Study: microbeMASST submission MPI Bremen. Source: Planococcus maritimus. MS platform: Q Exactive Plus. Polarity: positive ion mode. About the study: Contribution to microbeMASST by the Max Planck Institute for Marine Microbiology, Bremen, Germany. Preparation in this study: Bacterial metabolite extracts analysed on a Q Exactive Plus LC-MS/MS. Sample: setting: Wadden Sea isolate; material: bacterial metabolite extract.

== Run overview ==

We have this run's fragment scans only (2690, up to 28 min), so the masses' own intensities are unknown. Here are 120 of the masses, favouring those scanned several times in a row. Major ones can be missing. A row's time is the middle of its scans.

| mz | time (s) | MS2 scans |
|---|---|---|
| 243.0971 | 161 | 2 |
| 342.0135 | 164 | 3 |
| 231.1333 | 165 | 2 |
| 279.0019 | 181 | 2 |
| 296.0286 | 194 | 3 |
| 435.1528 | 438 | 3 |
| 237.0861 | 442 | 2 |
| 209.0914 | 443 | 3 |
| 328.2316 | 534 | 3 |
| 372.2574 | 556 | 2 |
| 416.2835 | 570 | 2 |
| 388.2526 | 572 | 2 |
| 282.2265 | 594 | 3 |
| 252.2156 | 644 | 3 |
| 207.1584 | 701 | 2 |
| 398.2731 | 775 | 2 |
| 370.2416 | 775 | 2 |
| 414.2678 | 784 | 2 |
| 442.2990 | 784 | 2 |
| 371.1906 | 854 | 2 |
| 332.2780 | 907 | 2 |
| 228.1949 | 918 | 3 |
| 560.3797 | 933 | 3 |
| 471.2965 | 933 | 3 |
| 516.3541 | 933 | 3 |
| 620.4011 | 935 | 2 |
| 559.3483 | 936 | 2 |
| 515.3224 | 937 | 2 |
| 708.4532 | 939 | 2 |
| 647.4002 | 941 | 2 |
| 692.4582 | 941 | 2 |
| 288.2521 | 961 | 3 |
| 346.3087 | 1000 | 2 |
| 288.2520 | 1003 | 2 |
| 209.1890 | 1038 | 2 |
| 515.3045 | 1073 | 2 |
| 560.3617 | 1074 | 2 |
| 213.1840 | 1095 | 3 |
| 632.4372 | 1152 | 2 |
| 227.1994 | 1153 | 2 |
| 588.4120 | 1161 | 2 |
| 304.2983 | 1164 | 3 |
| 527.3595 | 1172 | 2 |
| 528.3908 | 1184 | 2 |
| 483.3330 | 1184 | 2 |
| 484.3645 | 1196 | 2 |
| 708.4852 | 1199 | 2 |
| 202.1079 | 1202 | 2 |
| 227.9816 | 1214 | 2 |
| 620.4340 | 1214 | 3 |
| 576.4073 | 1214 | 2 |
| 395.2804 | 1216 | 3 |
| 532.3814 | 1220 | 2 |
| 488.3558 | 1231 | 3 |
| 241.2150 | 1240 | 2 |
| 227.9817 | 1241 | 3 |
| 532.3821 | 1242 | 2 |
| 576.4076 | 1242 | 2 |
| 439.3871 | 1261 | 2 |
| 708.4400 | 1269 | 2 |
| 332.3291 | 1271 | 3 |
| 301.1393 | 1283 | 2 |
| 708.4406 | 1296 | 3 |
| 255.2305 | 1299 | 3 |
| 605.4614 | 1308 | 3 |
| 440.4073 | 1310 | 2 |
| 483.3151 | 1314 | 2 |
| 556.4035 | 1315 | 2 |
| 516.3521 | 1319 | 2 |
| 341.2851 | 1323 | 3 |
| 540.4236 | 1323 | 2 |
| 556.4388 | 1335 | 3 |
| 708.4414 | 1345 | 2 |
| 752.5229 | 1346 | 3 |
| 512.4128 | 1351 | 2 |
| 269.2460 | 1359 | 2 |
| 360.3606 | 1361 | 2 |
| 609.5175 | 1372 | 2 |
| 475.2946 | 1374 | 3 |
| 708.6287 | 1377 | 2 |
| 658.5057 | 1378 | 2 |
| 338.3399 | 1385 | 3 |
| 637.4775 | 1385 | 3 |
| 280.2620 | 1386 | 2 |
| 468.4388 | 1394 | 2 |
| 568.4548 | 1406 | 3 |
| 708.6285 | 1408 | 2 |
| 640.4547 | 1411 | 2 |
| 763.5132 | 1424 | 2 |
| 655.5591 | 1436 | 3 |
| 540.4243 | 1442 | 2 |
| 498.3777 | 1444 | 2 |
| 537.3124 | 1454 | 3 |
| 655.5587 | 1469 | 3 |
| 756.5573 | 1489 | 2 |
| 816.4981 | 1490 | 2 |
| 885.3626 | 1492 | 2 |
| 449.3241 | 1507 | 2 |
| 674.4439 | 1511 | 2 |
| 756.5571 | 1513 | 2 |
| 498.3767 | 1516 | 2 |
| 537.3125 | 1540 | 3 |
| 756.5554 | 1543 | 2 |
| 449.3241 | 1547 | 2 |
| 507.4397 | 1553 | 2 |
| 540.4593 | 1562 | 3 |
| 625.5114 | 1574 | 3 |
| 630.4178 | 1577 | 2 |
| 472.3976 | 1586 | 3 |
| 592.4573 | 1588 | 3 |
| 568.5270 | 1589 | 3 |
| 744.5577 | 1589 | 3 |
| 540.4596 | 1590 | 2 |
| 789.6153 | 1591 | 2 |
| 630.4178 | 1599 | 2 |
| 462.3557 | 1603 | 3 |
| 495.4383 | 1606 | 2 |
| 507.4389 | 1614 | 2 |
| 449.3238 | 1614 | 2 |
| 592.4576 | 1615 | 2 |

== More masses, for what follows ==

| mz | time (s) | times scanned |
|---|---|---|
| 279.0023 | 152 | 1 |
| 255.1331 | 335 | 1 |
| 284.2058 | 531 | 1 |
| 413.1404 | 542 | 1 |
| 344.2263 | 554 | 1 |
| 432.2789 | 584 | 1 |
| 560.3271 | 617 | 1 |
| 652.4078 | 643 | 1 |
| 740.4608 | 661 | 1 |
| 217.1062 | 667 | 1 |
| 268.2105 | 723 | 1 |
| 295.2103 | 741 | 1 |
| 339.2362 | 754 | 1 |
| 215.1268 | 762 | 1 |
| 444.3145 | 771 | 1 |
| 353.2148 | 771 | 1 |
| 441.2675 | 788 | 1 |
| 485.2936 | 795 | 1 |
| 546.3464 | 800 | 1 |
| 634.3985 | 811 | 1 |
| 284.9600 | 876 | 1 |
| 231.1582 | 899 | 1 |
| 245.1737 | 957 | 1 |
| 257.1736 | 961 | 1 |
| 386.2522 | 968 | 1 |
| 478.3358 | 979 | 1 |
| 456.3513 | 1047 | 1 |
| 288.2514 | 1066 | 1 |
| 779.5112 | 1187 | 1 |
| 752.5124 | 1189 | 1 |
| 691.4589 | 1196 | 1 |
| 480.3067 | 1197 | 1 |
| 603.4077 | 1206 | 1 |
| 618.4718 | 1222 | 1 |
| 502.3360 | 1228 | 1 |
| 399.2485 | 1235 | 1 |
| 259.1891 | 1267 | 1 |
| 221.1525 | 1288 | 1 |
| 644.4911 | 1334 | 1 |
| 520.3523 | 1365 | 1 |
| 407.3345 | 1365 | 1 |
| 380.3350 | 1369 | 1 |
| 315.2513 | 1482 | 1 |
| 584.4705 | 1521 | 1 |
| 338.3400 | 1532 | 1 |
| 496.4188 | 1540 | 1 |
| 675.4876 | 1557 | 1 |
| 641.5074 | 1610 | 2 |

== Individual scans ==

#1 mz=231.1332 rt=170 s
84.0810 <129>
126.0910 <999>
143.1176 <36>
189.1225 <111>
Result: [M+H]+ of C10H18N2O4, probably N,N'-Diacetyl-lysine, CC(=O)NCCCCC(NC(C)=O)C(=O)O. Class: Carboxylic acids and derivatives.
Peaks: 84.0810: C5H10N+ | 126.0910: C7H12NO+ | 189.1225: C8H17N2O3+ (C2H2O lost)
Structure candidates for C10H18N2O4 [M+H]+, most likely first: N,N'-Diacetyl-lysine, CC(=O)NCCCCC(NC(C)=O)C(=O)O 0.77 | not listed 0.23

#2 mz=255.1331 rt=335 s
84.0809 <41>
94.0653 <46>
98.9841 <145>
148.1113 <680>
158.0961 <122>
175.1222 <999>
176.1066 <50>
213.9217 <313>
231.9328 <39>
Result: [M+H]+ of C12H18N2O4; best candidate, uncertain: pyrraline, NC(CCCCn1c(C=O)ccc1CO)C(=O)O. Class: Carboxylic acids and derivatives.
Peaks: 84.0809: C5H10N+ | 94.0653: C6H8N+ | 148.1113: C10H14N+ | 158.0961: C11H12N+ | 175.1222: C11H15N2+ (CH4O4 lost) | 176.1066: C11H14NO+ (CH5NO3 lost)
Structure candidates for C12H18N2O4 [M+H]+, most likely first: pyrraline, NC(CCCCn1c(C=O)ccc1CO)C(=O)O 0.68 | NC(CCCCc1cc(CO)[nH]c1C=O)C(=O)O 0.04 | not listed 0.28

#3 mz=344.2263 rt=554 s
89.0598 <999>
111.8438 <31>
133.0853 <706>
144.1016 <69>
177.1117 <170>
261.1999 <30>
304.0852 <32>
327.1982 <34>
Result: [M+NH4]+ of C14H30O8: heptaethylene glycol, OCCOCCOCCOCCOCCOCCOCCO.
Peaks: 89.0598: C4H9O2+ (piece *CCOCCO) | 133.0853: C6H13O3+ (piece *CCOCCOCCO) | 177.1117: C8H17O4+ (piece *CCOCCOCCOCCO)
Structure candidates for C14H30O8 [M+NH4]+, most likely first: heptaethylene glycol, OCCOCCOCCOCCOCCOCCOCCO 0.94 | not listed 0.06

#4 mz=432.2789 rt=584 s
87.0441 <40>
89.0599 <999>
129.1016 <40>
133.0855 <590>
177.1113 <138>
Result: [M+NH4]+ of C18H38O10, probably Nonaethylene glycol, OCCOCCOCCOCCOCCOCCOCCOCCOCCO. Class: Organooxygen compounds.
Peaks: 89.0599: C4H9O2+ (piece *CCOCCO) | 133.0855: C6H13O3+ (piece *CCOCCOCCO) | 177.1113: C8H17O4+ (piece *CCOCCOCCOCCO)
Structure candidates for C18H38O10 [M+NH4]+, most likely first: Nonaethylene glycol, OCCOCCOCCOCCOCCOCCOCCOCCOCCO 0.87 | not listed 0.13

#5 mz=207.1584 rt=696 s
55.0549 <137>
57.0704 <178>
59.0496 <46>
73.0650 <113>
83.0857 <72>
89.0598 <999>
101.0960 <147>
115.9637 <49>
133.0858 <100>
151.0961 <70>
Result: [M+H]+ of C10H22O4: Triethylene glycol monobutyl ether, CCCCOCCOCCOCCO. Class: Organooxygen compounds.
Peaks: 55.0549: C4H7+ | 57.0704: C4H9+ (piece *CCCC) | 59.0496: C3H7O+ | 73.0650: C4H9O+ (piece *OCCCC) | 83.0857: C6H11+ | 89.0598: C4H9O2+ (piece *CCOCCO) | 101.0960: C6H13O+ (piece *CCOCCCC) | 133.0858: C6H13O3+ (piece *CCOCCOCCO) | 151.0961: C6H15O4+ (piece *OCCOCCOCCO)
Structure candidates for C10H22O4 [M+H]+, most likely first: Triethylene glycol monobutyl ether, CCCCOCCOCCOCCO 0.95 | not listed 0.05

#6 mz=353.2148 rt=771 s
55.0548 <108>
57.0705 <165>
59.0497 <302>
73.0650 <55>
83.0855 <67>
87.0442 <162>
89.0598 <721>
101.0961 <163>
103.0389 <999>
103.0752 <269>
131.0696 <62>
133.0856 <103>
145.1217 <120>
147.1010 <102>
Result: [M+H]+ of C16H32O8; best candidate, uncertain: CCCCOCCOCCOCCOCCOCCOCC(=O)O.
Peaks: 55.0548: C4H7+ | 57.0705: C4H9+ | 59.0497: C3H7O+ | 73.0650: C4H9O+ | 83.0855: C6H11+ | 87.0442: C4H7O2+ | 89.0598: C4H9O2+ | 101.0961: C6H13O+ | 103.0389: C4H7O3+ | 103.0752: C5H11O2+ | 131.0696: C6H11O3+ | 133.0856: C6H13O3+ | 145.1217: C8H17O2+ | 147.1010: C7H15O3+
Structure candidates for C16H32O8 [M+H]+, most likely first: CCCCOCCOCCOCCOCCOCCOCC(=O)O 0.53 | not listed 0.47

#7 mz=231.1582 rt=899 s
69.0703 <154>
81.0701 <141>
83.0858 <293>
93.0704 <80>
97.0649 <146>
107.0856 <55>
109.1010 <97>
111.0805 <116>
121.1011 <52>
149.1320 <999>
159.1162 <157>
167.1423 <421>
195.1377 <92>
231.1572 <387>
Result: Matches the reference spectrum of Dodecanedioic acid. Formula C12H22O4, ion [M+H]+, structure O=C(O)CCCCCCCCCCC(=O)O. In shorthand, FA 12:1;O2. The spectrum does not place double bonds or branches. Class: Lipids and lipid-like molecules > Fatty Acyls.
Peaks: 69.0703: C5H9+ | 81.0701: C6H9+ | 83.0858: C6H11+ | 93.0704: C7H9+ | 97.0649: C6H9O+ | 107.0856: C8H11+ | 109.1010: C8H13+ | 111.0805: C7H11O+ | 121.1011: C9H13+ | 149.1320: C11H17+ | 159.1162: C12H15+ | 167.1423: C11H19O+ (CH2O2 + H2O lost) | 195.1377: C12H19O2+ (2 H2O lost) | 231.1572: C12H23O4+ precursor

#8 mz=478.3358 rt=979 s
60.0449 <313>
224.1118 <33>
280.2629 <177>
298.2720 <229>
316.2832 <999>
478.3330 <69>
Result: Tentatively the lipid HexCer 18:0;O2 (C24H47NO8, [M+H]+).
Peaks: 60.0449: C2H6NO+ | 280.2629: C18H34NO+ | 316.2832: C18H38NO3+ | 478.3330: C24H48NO8+ precursor

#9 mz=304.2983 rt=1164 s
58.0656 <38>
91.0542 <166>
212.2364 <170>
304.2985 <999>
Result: Likely Benzododecinium, CCCCCCCCCCCC[N+](C)(C)Cc1ccccc1 or a close isomer (C21H38N, [M]+). Class: Benzene and substituted derivatives.
Peaks: 58.0656: C3H8N+ | 91.0542: C7H7+ | 212.2364: C14H30N+ (C7H8 lost) | 304.2985: C21H38N+ precursor

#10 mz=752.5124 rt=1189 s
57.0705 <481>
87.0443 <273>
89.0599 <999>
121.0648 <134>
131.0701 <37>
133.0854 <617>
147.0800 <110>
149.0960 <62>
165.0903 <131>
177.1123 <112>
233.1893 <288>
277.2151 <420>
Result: [M+NH4]+ of C38H70O13, probably CC(C)(C)CC(C)(C)c1ccc(OCCOCCOCCOCCOCCOCCOCCOCCOCCOCCOCCOCCO)cc1. Class: Benzene and substituted derivatives.
Peaks: 57.0705: C4H9+ (piece *C(C)(C)C) | 87.0443: C4H7O2+ | 89.0599: C4H9O2+ (piece *CCOCCO) | 121.0648: C8H9O+ | 133.0854: C6H13O3+ (piece *CCOCCOCCO) | 147.0800: C10H11O+ | 149.0960: C10H13O+ | 165.0903: C10H13O2+ | 177.1123: C8H17O4+ (piece *CCOCCOCCOCCO) | 233.1893: C16H25O+ (piece *CCOc1ccc(C(C)(C)CC(C)(C)C)cc1) | 277.2151: C18H29O2+ (piece *CCOCCOc1ccc(C(C)(C)CC(C)(C)C)cc1)
Structure candidates for C38H70O13 [M+NH4]+, most likely first: CC(C)(C)CC(C)(C)c1ccc(OCCOCCOCCOCCOCCOCCOCCOCCOCCOCCOCCOCCO)cc1 0.75 | CCCCCCCCc1ccc(OCCOCCOCCOCCOCCOCCOCCOCCOCCOCCOCCOCCO)cc1 0.04 | not listed 0.21

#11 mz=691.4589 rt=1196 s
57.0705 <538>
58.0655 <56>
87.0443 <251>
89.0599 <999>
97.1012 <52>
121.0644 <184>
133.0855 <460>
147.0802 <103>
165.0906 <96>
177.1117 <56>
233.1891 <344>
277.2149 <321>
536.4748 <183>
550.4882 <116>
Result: [M+H]+ of C36H66O12; best candidate, uncertain: Octoxynol-11, CC(C)(C)CC(C)(C)c1ccc(OCCOCCOCCOCCOCCOCCOCCOCCOCCOCCOCCO)cc1. Class: Benzene and substituted derivatives.
Peaks: 57.0705: C4H9+ | 87.0443: C4H7O2+ | 89.0599: C4H9O2+ | 97.1012: C7H13+ | 121.0644: C8H9O+ | 133.0855: C6H13O3+ | 147.0802: C10H11O+ | 165.0906: C10H13O2+ | 177.1117: C8H17O4+ | 233.1891: C16H25O+ | 277.2149: C18H29O2+
Structure candidates for C36H66O12 [M+H]+, most likely first: Octoxynol-11, CC(C)(C)CC(C)(C)c1ccc(OCCOCCOCCOCCOCCOCCOCCOCCOCCOCCOCCO)cc1 0.52 | CCCCCCCCc1ccc(OCCOCCOCCOCCOCCOCCOCCOCCOCCOCCOCCO)cc1 0.05 | not listed 0.43

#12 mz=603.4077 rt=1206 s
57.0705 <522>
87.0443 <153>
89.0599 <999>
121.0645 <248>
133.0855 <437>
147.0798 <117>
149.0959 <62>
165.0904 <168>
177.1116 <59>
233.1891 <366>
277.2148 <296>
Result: [M+H]+ of C32H58O10; best candidate, uncertain: Igepal CA, CC(C)(C)CC(C)(C)c1ccc(OCCOCCOCCOCCOCCOCCOCCOCCOCCO)cc1. Class: Benzene and substituted derivatives.
Peaks: 57.0705: C4H9+ | 87.0443: C4H7O2+ | 89.0599: C4H9O2+ | 121.0645: C8H9O+ | 133.0855: C6H13O3+ | 147.0798: C10H11O+ | 149.0959: C10H13O+ | 165.0904: C10H13O2+ | 177.1116: C8H17O4+ | 233.1891: C16H25O+ | 277.2148: C18H29O2+
Structure candidates for C32H58O10 [M+H]+, most likely first: Igepal CA, CC(C)(C)CC(C)(C)c1ccc(OCCOCCOCCOCCOCCOCCOCCOCCOCCO)cc1 0.58 | not listed 0.42

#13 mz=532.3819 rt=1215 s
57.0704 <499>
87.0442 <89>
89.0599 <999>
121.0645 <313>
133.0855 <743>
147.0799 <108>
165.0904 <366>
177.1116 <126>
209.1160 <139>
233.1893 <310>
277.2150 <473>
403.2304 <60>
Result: [M+NH4]+ of C28H50O8, probably CC(C)(C)CC(C)(C)c1ccc(OCCOCCOCCOCCOCCOCCOCCO)cc1. Class: Benzene and substituted derivatives.
Peaks: 57.0704: C4H9+ (piece *C(C)(C)C) | 87.0442: C4H7O2+ | 121.0645: C8H9O+ | 147.0799: C10H11O+ | 165.0904: C10H13O2+ | 209.1160: C12H17O3+ | 233.1893: C16H25O+ (piece *CCOc1ccc(C(C)(C)CC(C)(C)C)cc1) | 277.2150: C18H29O2+ (piece *CCOCCOc1ccc(C(C)(C)CC(C)(C)C)cc1)
Structure candidates for C28H50O8 [M+NH4]+, most likely first: CC(C)(C)CC(C)(C)c1ccc(OCCOCCOCCOCCOCCOCCOCCO)cc1 0.78 | not listed 0.22

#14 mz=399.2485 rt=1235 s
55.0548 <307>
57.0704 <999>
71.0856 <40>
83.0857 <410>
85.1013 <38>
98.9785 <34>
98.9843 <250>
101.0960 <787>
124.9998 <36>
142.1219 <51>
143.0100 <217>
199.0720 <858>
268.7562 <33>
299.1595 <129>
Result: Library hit: Tri(butoxyethyl)phosphate; C18H39O7P; [M+H]+; CCCCOCCOP(=O)(OCCOCCCC)OCCOCCCC. Compound class: Organic acids and derivatives > Organic phosphoric acids and derivatives.
Peaks: 55.0548: C4H7+ | 57.0704: C4H9+ | 83.0857: C6H11+ | 98.9843: H4O4P+ | 101.0960: C6H13O+ | 124.9998: C2H6O4P+ | 143.0100: C2H8O5P+ | 199.0720: C6H16O5P+

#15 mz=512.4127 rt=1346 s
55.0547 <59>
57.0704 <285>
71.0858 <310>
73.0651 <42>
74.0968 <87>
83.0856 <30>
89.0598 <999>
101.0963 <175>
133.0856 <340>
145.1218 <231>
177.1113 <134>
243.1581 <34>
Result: Likely Dodecylheptaglycol, CCCCCCCCCCCCOCCOCCOCCOCCOCCOCCOCCO or a close isomer (C26H54O8, [M+NH4]+). Class: Organooxygen compounds.
Peaks: 55.0547: C4H7+ | 57.0704: C4H9+ | 71.0858: C5H11+ | 73.0651: C4H9O+ | 89.0598: C4H9O2+ | 101.0963: C6H13O+ | 133.0856: C6H13O3+ | 145.1218: C8H17O2+ | 177.1113: C8H17O4+

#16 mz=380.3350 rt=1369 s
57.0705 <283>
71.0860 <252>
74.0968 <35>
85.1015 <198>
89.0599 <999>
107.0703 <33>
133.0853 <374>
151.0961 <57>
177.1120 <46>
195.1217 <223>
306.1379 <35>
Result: Likely 3,6,9,12-Tetraoxatetracosan-1-ol, CCCCCCCCCCCCOCCOCCOCCOCCO or a close isomer (C20H42O5, [M+NH4]+). Class: Organooxygen compounds.
Peaks: 57.0705: C4H9+ | 71.0860: C5H11+ | 85.1015: C6H13+ | 151.0961: C6H15O4+ | 195.1217: C8H19O5+

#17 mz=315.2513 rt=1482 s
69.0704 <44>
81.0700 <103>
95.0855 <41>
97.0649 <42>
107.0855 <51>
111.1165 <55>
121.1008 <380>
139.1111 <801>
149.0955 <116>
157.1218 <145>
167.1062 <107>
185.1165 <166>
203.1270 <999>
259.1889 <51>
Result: [M+H]+, C18H34O4, CCCCOC(=O)CCCCCCCCC(=O)OCCCC, Dibutyl sebacate [level 2]. Class: Lipids and lipid-like molecules > Fatty Acyls.
Peaks: 69.0704: C5H9+ | 81.0700: C6H9+ | 95.0855: C7H11+ | 97.0649: C6H9O+ | 107.0855: C8H11+ | 111.1165: C8H15+ | 121.1008: C9H13+ | 139.1111: C9H15O+ | 149.0955: C10H13O+ | 157.1218: C9H17O2+ (piece *CCCCC(=O)OCCCC) | 167.1062: C10H15O2+ | 185.1165: C10H17O3+ | 203.1270: C10H19O4+

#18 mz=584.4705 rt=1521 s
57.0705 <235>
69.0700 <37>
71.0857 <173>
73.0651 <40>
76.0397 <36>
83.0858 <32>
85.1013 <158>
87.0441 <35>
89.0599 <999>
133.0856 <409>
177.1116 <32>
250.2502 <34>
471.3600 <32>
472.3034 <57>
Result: Tentatively CCCCCCCCCCCCCCOCCOCCOCCOCCOCCOCCOCCOCCO or a related isomer (C30H62O9, [M+NH4]+). Class: Organooxygen compounds.
Peaks: 57.0705: C4H9+ | 71.0857: C5H11+ | 85.1013: C6H13+ | 89.0599: C4H9O2+ | 133.0856: C6H13O3+
Structure candidates for C30H62O9 [M+NH4]+, most likely first: CCCCCCCCCCCCCCOCCOCCOCCOCCOCCOCCOCCOCCO 0.36 | not listed 0.64

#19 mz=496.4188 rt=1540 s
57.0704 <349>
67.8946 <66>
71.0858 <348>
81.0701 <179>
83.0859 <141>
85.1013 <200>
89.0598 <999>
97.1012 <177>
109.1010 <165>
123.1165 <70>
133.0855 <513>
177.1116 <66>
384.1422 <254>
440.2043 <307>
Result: Tentatively 3,6,9,12,15,18-Hexaoxadotriacontan-1-ol, CCCCCCCCCCCCCCOCCOCCOCCOCCOCCOCCO or a related isomer (C26H54O7, [M+NH4]+). Class: Organooxygen compounds.
Peaks: 57.0704: C4H9+ | 71.0858: C5H11+ | 81.0701: C6H9+ | 83.0859: C6H11+ | 85.1013: C6H13+ | 97.1012: C7H13+ | 109.1010: C8H13+ | 123.1165: C9H15+
Structure candidates for C26H54O7 [M+NH4]+, most likely first: 3,6,9,12,15,18-Hexaoxadotriacontan-1-ol, CCCCCCCCCCCCCCOCCOCCOCCOCCOCCOCCO 0.36 | not listed 0.64

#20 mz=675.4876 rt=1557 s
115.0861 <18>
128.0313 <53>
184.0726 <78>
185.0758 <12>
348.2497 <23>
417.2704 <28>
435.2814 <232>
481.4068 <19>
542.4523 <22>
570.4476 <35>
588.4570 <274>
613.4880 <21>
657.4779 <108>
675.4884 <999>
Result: Tentatively CC(C)CCCCCCCC=CCCC(=O)OC(CCCCCCCCCCCC(C)C)CC(=O)NCC(=O)NC(CO)C(=O)O or a related isomer (C37H68N2O7, [M+Na]+). Class: Carboxylic acids and derivatives.
Peaks: 115.0861: C5H11N2O+ | 128.0313: C3H7NNaO3+ | 348.2497: C19H35NNaO3+ | 417.2704: C22H38N2NaO4+ | 435.2814: C22H40N2NaO5+ | 542.4523: C33H61NNaO3+ | 570.4476: C34H61NNaO4+ | 588.4570: C34H63NNaO5+ (C3H5NO2 lost) | 657.4779: C37H66N2NaO6+ (H2O lost) | 675.4884: C37H68N2NaO7+ precursor
Structure candidates for C37H68N2O7 [M+Na]+, most likely first: CC(C)CCCCCCCC=CCCC(=O)OC(CCCCCCCCCCCC(C)C)CC(=O)NCC(=O)NC(CO)C(=O)O 0.26 | CCCCCC=CCCCCCCCC(=O)OC(CCCCCCCC)CCCCCCCC(=O)NCC(=O)NC(CO)C(=O)O 0.12 | CCCCCC=CCCCCCCCC(=O)OC(CCCCCCC)CCCCCCCCC(=O)NCC(=O)NC(CO)C(=O)O (in silico) 0.04 | not listed 0.58

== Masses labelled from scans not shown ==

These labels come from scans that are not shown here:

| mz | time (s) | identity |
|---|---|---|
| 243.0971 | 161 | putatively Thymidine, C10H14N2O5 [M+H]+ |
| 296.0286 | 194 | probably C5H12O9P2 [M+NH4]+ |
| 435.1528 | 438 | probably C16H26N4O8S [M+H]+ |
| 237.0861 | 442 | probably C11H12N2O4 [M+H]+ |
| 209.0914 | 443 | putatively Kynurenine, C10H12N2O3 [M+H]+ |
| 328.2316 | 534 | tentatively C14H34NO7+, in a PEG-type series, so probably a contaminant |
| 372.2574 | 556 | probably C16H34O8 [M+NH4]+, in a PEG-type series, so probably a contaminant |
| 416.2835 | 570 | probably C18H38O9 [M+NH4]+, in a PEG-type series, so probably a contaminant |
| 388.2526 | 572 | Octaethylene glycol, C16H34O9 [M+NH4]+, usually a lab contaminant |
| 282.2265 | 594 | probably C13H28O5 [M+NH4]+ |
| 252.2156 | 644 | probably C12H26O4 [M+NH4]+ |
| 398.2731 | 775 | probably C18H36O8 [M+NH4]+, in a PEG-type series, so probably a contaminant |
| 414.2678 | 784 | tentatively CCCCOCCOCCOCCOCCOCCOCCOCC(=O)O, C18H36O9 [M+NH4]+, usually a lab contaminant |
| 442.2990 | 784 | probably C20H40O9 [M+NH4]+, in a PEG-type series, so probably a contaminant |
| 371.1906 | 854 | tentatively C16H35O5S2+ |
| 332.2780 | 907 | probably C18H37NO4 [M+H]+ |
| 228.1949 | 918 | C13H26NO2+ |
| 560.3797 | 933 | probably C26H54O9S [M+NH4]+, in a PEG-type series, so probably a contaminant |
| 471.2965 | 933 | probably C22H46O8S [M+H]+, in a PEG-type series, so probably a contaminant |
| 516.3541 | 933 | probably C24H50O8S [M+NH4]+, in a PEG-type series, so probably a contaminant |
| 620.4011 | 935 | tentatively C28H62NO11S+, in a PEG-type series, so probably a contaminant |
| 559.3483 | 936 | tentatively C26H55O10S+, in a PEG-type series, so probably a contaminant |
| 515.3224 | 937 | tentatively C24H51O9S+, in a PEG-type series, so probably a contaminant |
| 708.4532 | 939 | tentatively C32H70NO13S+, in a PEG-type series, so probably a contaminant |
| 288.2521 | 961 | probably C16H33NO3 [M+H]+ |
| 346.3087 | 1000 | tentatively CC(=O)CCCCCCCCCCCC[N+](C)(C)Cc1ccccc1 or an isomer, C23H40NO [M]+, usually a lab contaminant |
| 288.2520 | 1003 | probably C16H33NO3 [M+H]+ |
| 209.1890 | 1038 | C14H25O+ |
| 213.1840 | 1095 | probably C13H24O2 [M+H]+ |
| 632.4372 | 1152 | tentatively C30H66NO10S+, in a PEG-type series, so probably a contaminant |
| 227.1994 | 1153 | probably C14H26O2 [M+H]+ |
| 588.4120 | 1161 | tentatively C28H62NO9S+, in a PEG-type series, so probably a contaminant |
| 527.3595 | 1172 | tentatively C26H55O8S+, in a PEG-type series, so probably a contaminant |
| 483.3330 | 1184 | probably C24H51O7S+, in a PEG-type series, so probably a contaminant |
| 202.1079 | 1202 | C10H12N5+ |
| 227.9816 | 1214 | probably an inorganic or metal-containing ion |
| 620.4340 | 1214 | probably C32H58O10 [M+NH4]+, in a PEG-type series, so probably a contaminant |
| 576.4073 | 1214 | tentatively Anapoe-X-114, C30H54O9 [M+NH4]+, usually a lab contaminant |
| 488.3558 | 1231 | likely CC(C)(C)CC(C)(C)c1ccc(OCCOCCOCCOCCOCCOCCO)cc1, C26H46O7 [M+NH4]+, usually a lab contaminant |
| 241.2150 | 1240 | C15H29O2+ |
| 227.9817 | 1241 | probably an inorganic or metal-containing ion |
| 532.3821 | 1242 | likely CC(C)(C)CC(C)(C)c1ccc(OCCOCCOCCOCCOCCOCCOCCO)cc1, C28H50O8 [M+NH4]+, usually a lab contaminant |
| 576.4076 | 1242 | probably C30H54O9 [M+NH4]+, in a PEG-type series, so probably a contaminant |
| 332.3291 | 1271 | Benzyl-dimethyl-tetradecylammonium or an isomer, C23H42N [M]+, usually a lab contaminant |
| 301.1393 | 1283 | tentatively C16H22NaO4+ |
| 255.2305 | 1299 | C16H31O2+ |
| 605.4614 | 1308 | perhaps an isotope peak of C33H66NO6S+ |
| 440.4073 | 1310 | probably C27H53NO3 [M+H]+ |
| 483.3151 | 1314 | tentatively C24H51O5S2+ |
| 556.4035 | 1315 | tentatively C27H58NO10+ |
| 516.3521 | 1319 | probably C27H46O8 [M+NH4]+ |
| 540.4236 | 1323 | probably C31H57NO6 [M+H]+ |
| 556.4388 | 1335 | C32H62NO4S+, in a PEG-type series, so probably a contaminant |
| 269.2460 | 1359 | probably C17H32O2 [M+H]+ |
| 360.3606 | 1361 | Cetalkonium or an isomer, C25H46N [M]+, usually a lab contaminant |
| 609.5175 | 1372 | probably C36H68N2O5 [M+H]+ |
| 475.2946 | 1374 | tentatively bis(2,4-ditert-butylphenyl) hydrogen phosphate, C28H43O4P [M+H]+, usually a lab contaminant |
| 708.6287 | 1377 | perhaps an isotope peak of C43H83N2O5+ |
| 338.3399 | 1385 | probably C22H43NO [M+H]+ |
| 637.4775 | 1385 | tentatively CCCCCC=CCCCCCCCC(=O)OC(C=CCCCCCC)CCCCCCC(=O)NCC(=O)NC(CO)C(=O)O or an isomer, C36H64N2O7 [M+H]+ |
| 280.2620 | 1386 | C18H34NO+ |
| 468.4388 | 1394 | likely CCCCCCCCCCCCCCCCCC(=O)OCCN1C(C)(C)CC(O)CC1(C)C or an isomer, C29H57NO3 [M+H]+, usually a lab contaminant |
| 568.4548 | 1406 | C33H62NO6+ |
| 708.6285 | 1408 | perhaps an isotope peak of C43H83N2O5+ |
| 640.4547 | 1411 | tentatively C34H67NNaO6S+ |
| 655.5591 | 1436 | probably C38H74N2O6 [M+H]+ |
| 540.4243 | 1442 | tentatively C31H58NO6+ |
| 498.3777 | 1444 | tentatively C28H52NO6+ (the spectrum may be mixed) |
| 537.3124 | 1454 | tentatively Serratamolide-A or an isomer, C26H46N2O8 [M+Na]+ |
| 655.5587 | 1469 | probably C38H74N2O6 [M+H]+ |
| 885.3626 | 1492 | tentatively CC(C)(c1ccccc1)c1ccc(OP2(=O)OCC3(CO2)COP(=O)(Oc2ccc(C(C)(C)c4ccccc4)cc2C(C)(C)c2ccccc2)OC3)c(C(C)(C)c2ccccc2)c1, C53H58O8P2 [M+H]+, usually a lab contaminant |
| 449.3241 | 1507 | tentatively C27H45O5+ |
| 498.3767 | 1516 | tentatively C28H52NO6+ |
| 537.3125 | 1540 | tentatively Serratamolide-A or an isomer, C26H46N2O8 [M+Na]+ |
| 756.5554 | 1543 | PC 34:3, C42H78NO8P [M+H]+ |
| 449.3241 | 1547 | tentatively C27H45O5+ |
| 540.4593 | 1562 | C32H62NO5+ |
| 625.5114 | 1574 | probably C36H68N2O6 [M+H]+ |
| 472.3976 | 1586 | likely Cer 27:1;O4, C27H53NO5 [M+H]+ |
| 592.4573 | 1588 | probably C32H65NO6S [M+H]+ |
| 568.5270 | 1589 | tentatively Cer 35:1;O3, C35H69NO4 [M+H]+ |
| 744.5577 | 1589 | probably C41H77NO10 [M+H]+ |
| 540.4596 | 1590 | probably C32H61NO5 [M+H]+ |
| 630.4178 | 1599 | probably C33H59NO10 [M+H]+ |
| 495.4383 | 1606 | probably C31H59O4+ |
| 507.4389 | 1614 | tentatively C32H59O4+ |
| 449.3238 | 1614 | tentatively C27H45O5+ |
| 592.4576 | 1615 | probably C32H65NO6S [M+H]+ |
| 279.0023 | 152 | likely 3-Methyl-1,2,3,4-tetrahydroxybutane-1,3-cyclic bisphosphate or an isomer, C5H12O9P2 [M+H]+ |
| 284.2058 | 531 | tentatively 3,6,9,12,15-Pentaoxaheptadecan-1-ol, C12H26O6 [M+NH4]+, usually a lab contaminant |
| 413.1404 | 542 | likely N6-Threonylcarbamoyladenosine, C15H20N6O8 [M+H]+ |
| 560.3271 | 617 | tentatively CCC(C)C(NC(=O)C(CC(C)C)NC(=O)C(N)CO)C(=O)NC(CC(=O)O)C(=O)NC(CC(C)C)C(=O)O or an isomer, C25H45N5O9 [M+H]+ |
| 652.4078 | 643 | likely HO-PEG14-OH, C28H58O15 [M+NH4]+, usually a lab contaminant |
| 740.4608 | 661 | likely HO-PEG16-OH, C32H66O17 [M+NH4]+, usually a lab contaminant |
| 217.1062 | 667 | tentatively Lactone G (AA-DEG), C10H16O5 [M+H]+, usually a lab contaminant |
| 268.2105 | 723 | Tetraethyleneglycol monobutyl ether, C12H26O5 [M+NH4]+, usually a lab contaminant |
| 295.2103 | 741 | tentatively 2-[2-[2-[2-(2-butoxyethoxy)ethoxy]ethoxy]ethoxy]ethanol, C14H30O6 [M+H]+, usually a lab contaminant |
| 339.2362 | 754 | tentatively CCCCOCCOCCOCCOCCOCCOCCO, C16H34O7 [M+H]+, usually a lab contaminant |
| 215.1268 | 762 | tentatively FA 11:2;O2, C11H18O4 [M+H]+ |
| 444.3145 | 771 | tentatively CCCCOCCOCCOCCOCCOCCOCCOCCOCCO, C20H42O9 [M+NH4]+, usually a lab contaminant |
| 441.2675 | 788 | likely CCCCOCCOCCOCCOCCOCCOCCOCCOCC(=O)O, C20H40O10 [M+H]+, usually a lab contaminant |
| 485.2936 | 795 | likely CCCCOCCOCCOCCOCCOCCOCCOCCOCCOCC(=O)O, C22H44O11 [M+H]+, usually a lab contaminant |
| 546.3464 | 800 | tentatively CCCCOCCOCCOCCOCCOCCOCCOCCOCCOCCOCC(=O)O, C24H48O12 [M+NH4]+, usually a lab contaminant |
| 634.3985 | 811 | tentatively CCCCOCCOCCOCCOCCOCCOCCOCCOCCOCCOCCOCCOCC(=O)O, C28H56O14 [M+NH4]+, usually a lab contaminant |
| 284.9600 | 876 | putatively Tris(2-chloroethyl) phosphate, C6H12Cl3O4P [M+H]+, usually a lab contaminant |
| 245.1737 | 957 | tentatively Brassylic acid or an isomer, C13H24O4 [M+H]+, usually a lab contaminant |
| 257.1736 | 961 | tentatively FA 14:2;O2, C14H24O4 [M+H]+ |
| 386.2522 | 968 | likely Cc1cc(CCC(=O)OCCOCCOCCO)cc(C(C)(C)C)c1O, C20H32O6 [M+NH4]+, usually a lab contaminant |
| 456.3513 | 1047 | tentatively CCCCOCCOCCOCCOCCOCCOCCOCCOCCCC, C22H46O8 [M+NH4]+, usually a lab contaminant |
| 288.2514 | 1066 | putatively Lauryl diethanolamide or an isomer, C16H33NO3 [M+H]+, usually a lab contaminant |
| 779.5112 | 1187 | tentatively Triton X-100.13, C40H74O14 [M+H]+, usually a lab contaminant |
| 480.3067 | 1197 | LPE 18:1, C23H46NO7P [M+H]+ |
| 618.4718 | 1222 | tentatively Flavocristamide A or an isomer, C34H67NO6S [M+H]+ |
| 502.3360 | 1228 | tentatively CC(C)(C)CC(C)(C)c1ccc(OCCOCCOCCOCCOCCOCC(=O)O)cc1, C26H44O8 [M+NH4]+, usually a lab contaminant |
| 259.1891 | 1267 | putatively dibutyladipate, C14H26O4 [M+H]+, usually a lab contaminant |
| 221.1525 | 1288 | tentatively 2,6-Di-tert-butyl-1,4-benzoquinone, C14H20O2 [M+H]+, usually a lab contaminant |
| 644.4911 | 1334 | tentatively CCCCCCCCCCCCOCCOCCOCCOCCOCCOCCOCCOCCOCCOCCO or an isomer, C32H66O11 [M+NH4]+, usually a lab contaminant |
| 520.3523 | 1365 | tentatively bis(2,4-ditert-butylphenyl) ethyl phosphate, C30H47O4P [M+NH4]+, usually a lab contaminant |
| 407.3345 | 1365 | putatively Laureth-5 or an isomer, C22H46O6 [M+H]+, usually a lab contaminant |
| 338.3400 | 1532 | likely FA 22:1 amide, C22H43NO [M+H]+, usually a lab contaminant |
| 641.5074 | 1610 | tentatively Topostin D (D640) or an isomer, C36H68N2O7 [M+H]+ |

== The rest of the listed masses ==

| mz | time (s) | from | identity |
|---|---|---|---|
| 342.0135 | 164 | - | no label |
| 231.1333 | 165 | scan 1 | likely N,N'-Diacetyl-lysine, C10H18N2O4 [M+H]+ |
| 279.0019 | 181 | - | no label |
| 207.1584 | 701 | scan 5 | Triethylene glycol monobutyl ether, C10H22O4 [M+H]+, usually a lab contaminant |
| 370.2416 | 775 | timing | probably [M+NH4]+ of the molecule that gives 353.2148 (tentatively CCCCOCCOCCOCCOCCOCCOCC(=O)O), usually a lab contaminant |
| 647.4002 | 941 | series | likely an ethoxylated polymer, in a series 44.026 Da apart in neutral mass |
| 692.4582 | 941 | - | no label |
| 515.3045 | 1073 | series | likely an ethoxylated polymer, in a series 44.026 Da apart in neutral mass |
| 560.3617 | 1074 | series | likely an ethoxylated polymer, in a series 44.026 Da apart in neutral mass |
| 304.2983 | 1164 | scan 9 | likely Benzododecinium or an isomer, C21H38N [M]+, usually a lab contaminant |
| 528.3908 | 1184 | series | likely an ethoxylated polymer, in a series 44.026 Da apart in neutral mass |
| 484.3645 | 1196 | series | likely an ethoxylated polymer, in a series 44.026 Da apart in neutral mass |
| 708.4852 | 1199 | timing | probably [M+NH4]+ of the molecule that gives 691.4589 (tentatively Octoxynol-11), usually a lab contaminant |
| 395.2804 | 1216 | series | likely an ethoxylated polymer, in a series 44.026 Da apart in neutral mass |
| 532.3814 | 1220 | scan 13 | likely CC(C)(C)CC(C)(C)c1ccc(OCCOCCOCCOCCOCCOCCOCCO)cc1, C28H50O8 [M+NH4]+, usually a lab contaminant |
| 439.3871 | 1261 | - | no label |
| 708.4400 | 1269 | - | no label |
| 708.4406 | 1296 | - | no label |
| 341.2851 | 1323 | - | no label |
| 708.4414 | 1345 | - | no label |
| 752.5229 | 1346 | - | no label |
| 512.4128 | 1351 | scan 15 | likely Dodecylheptaglycol or an isomer, C26H54O8 [M+NH4]+, usually a lab contaminant |
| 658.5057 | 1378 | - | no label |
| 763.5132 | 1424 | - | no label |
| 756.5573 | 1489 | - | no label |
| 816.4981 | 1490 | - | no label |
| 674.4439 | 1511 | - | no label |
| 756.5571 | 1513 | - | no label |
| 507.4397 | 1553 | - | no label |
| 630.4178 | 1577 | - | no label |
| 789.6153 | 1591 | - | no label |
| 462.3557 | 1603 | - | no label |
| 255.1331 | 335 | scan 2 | tentatively pyrraline, C12H18N2O4 [M+H]+ |
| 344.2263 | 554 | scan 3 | heptaethylene glycol, C14H30O8 [M+NH4]+, usually a lab contaminant |
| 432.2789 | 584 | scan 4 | likely Nonaethylene glycol, C18H38O10 [M+NH4]+, usually a lab contaminant |
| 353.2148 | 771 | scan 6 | tentatively CCCCOCCOCCOCCOCCOCCOCC(=O)O, C16H32O8 [M+H]+, usually a lab contaminant |
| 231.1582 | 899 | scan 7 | putatively Dodecanedioic acid or an isomer, C12H22O4 [M+H]+ |
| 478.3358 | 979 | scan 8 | tentatively HexCer 18:0;O2, C24H47NO8 [M+H]+ |
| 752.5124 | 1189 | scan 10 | likely CC(C)(C)CC(C)(C)c1ccc(OCCOCCOCCOCCOCCOCCOCCOCCOCCOCCOCCOCCO)cc1, C38H70O13 [M+NH4]+, usually a lab contaminant |
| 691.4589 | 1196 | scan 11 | tentatively Octoxynol-11, C36H66O12 [M+H]+, usually a lab contaminant |
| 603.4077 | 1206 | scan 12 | tentatively Igepal CA, C32H58O10 [M+H]+, usually a lab contaminant |
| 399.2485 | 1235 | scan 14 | putatively Tri(butoxyethyl)phosphate, C18H39O7P [M+H]+, usually a lab contaminant |
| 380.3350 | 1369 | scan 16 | likely 3,6,9,12-Tetraoxatetracosan-1-ol or an isomer, C20H42O5 [M+NH4]+, usually a lab contaminant |
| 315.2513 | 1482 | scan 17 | putatively Dibutyl sebacate, C18H34O4 [M+H]+, usually a lab contaminant |
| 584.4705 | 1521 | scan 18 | tentatively CCCCCCCCCCCCCCOCCOCCOCCOCCOCCOCCOCCOCCO or an isomer, C30H62O9 [M+NH4]+, usually a lab contaminant |
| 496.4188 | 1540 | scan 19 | tentatively 3,6,9,12,15,18-Hexaoxadotriacontan-1-ol or an isomer, C26H54O7 [M+NH4]+, usually a lab contaminant |
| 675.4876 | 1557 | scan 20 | tentatively CC(C)CCCCCCCC=CCCC(=O)OC(CCCCCCCCCCCC(C)C)CC(=O)NCC(=O)NC(CO)C(=O)O or an isomer, C37H68N2O7 [M+Na]+ |

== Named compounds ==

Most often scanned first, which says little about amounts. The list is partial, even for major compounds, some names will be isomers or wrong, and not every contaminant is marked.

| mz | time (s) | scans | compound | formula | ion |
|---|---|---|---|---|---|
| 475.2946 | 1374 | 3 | tentatively bis(2,4-ditert-butylphenyl) hydrogen phosphate, usually a lab contaminant | C28H43O4P | [M+H]+ |
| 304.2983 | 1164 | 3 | likely Benzododecinium or an isomer, usually a lab contaminant | C21H38N | [M]+ |
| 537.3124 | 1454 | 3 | tentatively Serratamolide-A or an isomer | C26H46N2O8 | [M+Na]+ |
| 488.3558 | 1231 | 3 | likely CC(C)(C)CC(C)(C)c1ccc(OCCOCCOCCOCCOCCOCCO)cc1, usually a lab contaminant | C26H46O7 | [M+NH4]+ |
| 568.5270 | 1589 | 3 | tentatively Cer 35:1;O3 | C35H69NO4 | [M+H]+ |
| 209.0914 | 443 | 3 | putatively Kynurenine | C10H12N2O3 | [M+H]+ |
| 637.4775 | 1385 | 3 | tentatively CCCCCC=CCCCCCCCC(=O)OC(C=CCCCCCC)CCCCCCC(=O)NCC(=O)NC(CO)C(=O)O or an isomer | C36H64N2O7 | [M+H]+ |
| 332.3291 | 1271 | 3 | Benzyl-dimethyl-tetradecylammonium or an isomer, usually a lab contaminant | C23H42N | [M]+ |
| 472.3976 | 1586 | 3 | likely Cer 27:1;O4 | C27H53NO5 | [M+H]+ |
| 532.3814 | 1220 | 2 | likely CC(C)(C)CC(C)(C)c1ccc(OCCOCCOCCOCCOCCOCCOCCO)cc1, usually a lab contaminant | C28H50O8 | [M+NH4]+ |
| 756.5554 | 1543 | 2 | PC 34:3 | C42H78NO8P | [M+H]+ |
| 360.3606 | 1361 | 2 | Cetalkonium or an isomer, usually a lab contaminant | C25H46N | [M]+ |
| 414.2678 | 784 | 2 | tentatively CCCCOCCOCCOCCOCCOCCOCCOCC(=O)O, usually a lab contaminant | C18H36O9 | [M+NH4]+ |
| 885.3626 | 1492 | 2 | tentatively CC(C)(c1ccccc1)c1ccc(OP2(=O)OCC3(CO2)COP(=O)(Oc2ccc(C(C)(C)c4ccccc4)cc2C(C)(C)c2ccccc2)OC3)c(C(C)(C)c2ccccc2)c1, usually a lab contaminant | C53H58O8P2 | [M+H]+ |
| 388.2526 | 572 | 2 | Octaethylene glycol, usually a lab contaminant | C16H34O9 | [M+NH4]+ |
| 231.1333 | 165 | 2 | likely N,N'-Diacetyl-lysine | C10H18N2O4 | [M+H]+ |
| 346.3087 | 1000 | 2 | tentatively CC(=O)CCCCCCCCCCCC[N+](C)(C)Cc1ccccc1 or an isomer, usually a lab contaminant | C23H40NO | [M]+ |
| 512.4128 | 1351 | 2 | likely Dodecylheptaglycol or an isomer, usually a lab contaminant | C26H54O8 | [M+NH4]+ |
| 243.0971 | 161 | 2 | putatively Thymidine | C10H14N2O5 | [M+H]+ |
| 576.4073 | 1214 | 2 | tentatively Anapoe-X-114, usually a lab contaminant | C30H54O9 | [M+NH4]+ |
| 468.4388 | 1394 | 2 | likely CCCCCCCCCCCCCCCCCC(=O)OCCN1C(C)(C)CC(O)CC1(C)C or an isomer, usually a lab contaminant | C29H57NO3 | [M+H]+ |
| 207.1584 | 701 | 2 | Triethylene glycol monobutyl ether, usually a lab contaminant | C10H22O4 | [M+H]+ |
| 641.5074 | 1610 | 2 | tentatively Topostin D (D640) or an isomer | C36H68N2O7 | [M+H]+ |
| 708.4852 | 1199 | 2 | tentatively Octoxynol-11, usually a lab contaminant | C36H66O12 | probably [M+NH4]+ |
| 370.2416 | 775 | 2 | tentatively CCCCOCCOCCOCCOCCOCCOCC(=O)O, usually a lab contaminant | C16H32O8 | probably [M+NH4]+ |
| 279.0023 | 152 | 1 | likely 3-Methyl-1,2,3,4-tetrahydroxybutane-1,3-cyclic bisphosphate or an isomer | C5H12O9P2 | [M+H]+ |
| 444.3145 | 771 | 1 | tentatively CCCCOCCOCCOCCOCCOCCOCCOCCOCCO, usually a lab contaminant | C20H42O9 | [M+NH4]+ |
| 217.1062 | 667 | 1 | tentatively Lactone G (AA-DEG), usually a lab contaminant | C10H16O5 | [M+H]+ |
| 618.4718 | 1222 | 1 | tentatively Flavocristamide A or an isomer | C34H67NO6S | [M+H]+ |
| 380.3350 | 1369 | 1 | likely 3,6,9,12-Tetraoxatetracosan-1-ol or an isomer, usually a lab contaminant | C20H42O5 | [M+NH4]+ |
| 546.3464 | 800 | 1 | tentatively CCCCOCCOCCOCCOCCOCCOCCOCCOCCOCCOCC(=O)O, usually a lab contaminant | C24H48O12 | [M+NH4]+ |
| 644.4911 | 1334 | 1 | tentatively CCCCCCCCCCCCOCCOCCOCCOCCOCCOCCOCCOCCOCCOCCO or an isomer, usually a lab contaminant | C32H66O11 | [M+NH4]+ |
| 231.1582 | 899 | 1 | putatively Dodecanedioic acid or an isomer | C12H22O4 | [M+H]+ |
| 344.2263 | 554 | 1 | heptaethylene glycol, usually a lab contaminant | C14H30O8 | [M+NH4]+ |
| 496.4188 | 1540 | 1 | tentatively 3,6,9,12,15,18-Hexaoxadotriacontan-1-ol or an isomer, usually a lab contaminant | C26H54O7 | [M+NH4]+ |
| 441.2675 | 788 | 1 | likely CCCCOCCOCCOCCOCCOCCOCCOCCOCC(=O)O, usually a lab contaminant | C20H40O10 | [M+H]+ |
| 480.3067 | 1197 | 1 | LPE 18:1 | C23H46NO7P | [M+H]+ |
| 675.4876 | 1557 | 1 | tentatively CC(C)CCCCCCCC=CCCC(=O)OC(CCCCCCCCCCCC(C)C)CC(=O)NCC(=O)NC(CO)C(=O)O or an isomer | C37H68N2O7 | [M+Na]+ |
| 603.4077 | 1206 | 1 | tentatively Igepal CA, usually a lab contaminant | C32H58O10 | [M+H]+ |
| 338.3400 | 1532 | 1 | likely FA 22:1 amide, usually a lab contaminant | C22H43NO | [M+H]+ |
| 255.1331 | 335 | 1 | tentatively pyrraline | C12H18N2O4 | [M+H]+ |
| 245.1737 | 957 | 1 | tentatively Brassylic acid or an isomer, usually a lab contaminant | C13H24O4 | [M+H]+ |
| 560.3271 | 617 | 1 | tentatively CCC(C)C(NC(=O)C(CC(C)C)NC(=O)C(N)CO)C(=O)NC(CC(=O)O)C(=O)NC(CC(C)C)C(=O)O or an isomer | C25H45N5O9 | [M+H]+ |
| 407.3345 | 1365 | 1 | putatively Laureth-5 or an isomer, usually a lab contaminant | C22H46O6 | [M+H]+ |
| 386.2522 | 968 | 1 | likely Cc1cc(CCC(=O)OCCOCCOCCO)cc(C(C)(C)C)c1O, usually a lab contaminant | C20H32O6 | [M+NH4]+ |
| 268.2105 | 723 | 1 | Tetraethyleneglycol monobutyl ether, usually a lab contaminant | C12H26O5 | [M+NH4]+ |
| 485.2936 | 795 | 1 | likely CCCCOCCOCCOCCOCCOCCOCCOCCOCCOCC(=O)O, usually a lab contaminant | C22H44O11 | [M+H]+ |
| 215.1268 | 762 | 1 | tentatively FA 11:2;O2 | C11H18O4 | [M+H]+ |
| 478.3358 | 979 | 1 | tentatively HexCer 18:0;O2 | C24H47NO8 | [M+H]+ |
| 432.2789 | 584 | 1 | likely Nonaethylene glycol, usually a lab contaminant | C18H38O10 | [M+NH4]+ |
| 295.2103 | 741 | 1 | tentatively 2-[2-[2-[2-(2-butoxyethoxy)ethoxy]ethoxy]ethoxy]ethanol, usually a lab contaminant | C14H30O6 | [M+H]+ |
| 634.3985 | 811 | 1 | tentatively CCCCOCCOCCOCCOCCOCCOCCOCCOCCOCCOCCOCCOCC(=O)O, usually a lab contaminant | C28H56O14 | [M+NH4]+ |
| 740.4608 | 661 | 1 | likely HO-PEG16-OH, usually a lab contaminant | C32H66O17 | [M+NH4]+ |
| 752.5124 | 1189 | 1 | likely CC(C)(C)CC(C)(C)c1ccc(OCCOCCOCCOCCOCCOCCOCCOCCOCCOCCOCCOCCO)cc1, usually a lab contaminant | C38H70O13 | [M+NH4]+ |
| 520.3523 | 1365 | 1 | tentatively bis(2,4-ditert-butylphenyl) ethyl phosphate, usually a lab contaminant | C30H47O4P | [M+NH4]+ |
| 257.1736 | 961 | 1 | tentatively FA 14:2;O2 | C14H24O4 | [M+H]+ |
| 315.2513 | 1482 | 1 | putatively Dibutyl sebacate, usually a lab contaminant | C18H34O4 | [M+H]+ |
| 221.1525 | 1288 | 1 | tentatively 2,6-Di-tert-butyl-1,4-benzoquinone, usually a lab contaminant | C14H20O2 | [M+H]+ |
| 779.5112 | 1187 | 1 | tentatively Triton X-100.13, usually a lab contaminant | C40H74O14 | [M+H]+ |
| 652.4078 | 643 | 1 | likely HO-PEG14-OH, usually a lab contaminant | C28H58O15 | [M+NH4]+ |
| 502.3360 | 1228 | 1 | tentatively CC(C)(C)CC(C)(C)c1ccc(OCCOCCOCCOCCOCCOCC(=O)O)cc1, usually a lab contaminant | C26H44O8 | [M+NH4]+ |
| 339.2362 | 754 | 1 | tentatively CCCCOCCOCCOCCOCCOCCOCCO, usually a lab contaminant | C16H34O7 | [M+H]+ |
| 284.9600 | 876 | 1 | putatively Tris(2-chloroethyl) phosphate, usually a lab contaminant | C6H12Cl3O4P | [M+H]+ |
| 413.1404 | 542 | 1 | likely N6-Threonylcarbamoyladenosine | C15H20N6O8 | [M+H]+ |
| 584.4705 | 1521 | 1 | tentatively CCCCCCCCCCCCCCOCCOCCOCCOCCOCCOCCOCCOCCO or an isomer, usually a lab contaminant | C30H62O9 | [M+NH4]+ |
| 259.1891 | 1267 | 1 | putatively dibutyladipate, usually a lab contaminant | C14H26O4 | [M+H]+ |
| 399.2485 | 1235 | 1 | putatively Tri(butoxyethyl)phosphate, usually a lab contaminant | C18H39O7P | [M+H]+ |
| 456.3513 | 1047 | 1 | tentatively CCCCOCCOCCOCCOCCOCCOCCOCCOCCCC, usually a lab contaminant | C22H46O8 | [M+NH4]+ |
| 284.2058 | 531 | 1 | tentatively 3,6,9,12,15-Pentaoxaheptadecan-1-ol, usually a lab contaminant | C12H26O6 | [M+NH4]+ |
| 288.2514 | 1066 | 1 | putatively Lauryl diethanolamide or an isomer, usually a lab contaminant | C16H33NO3 | [M+H]+ |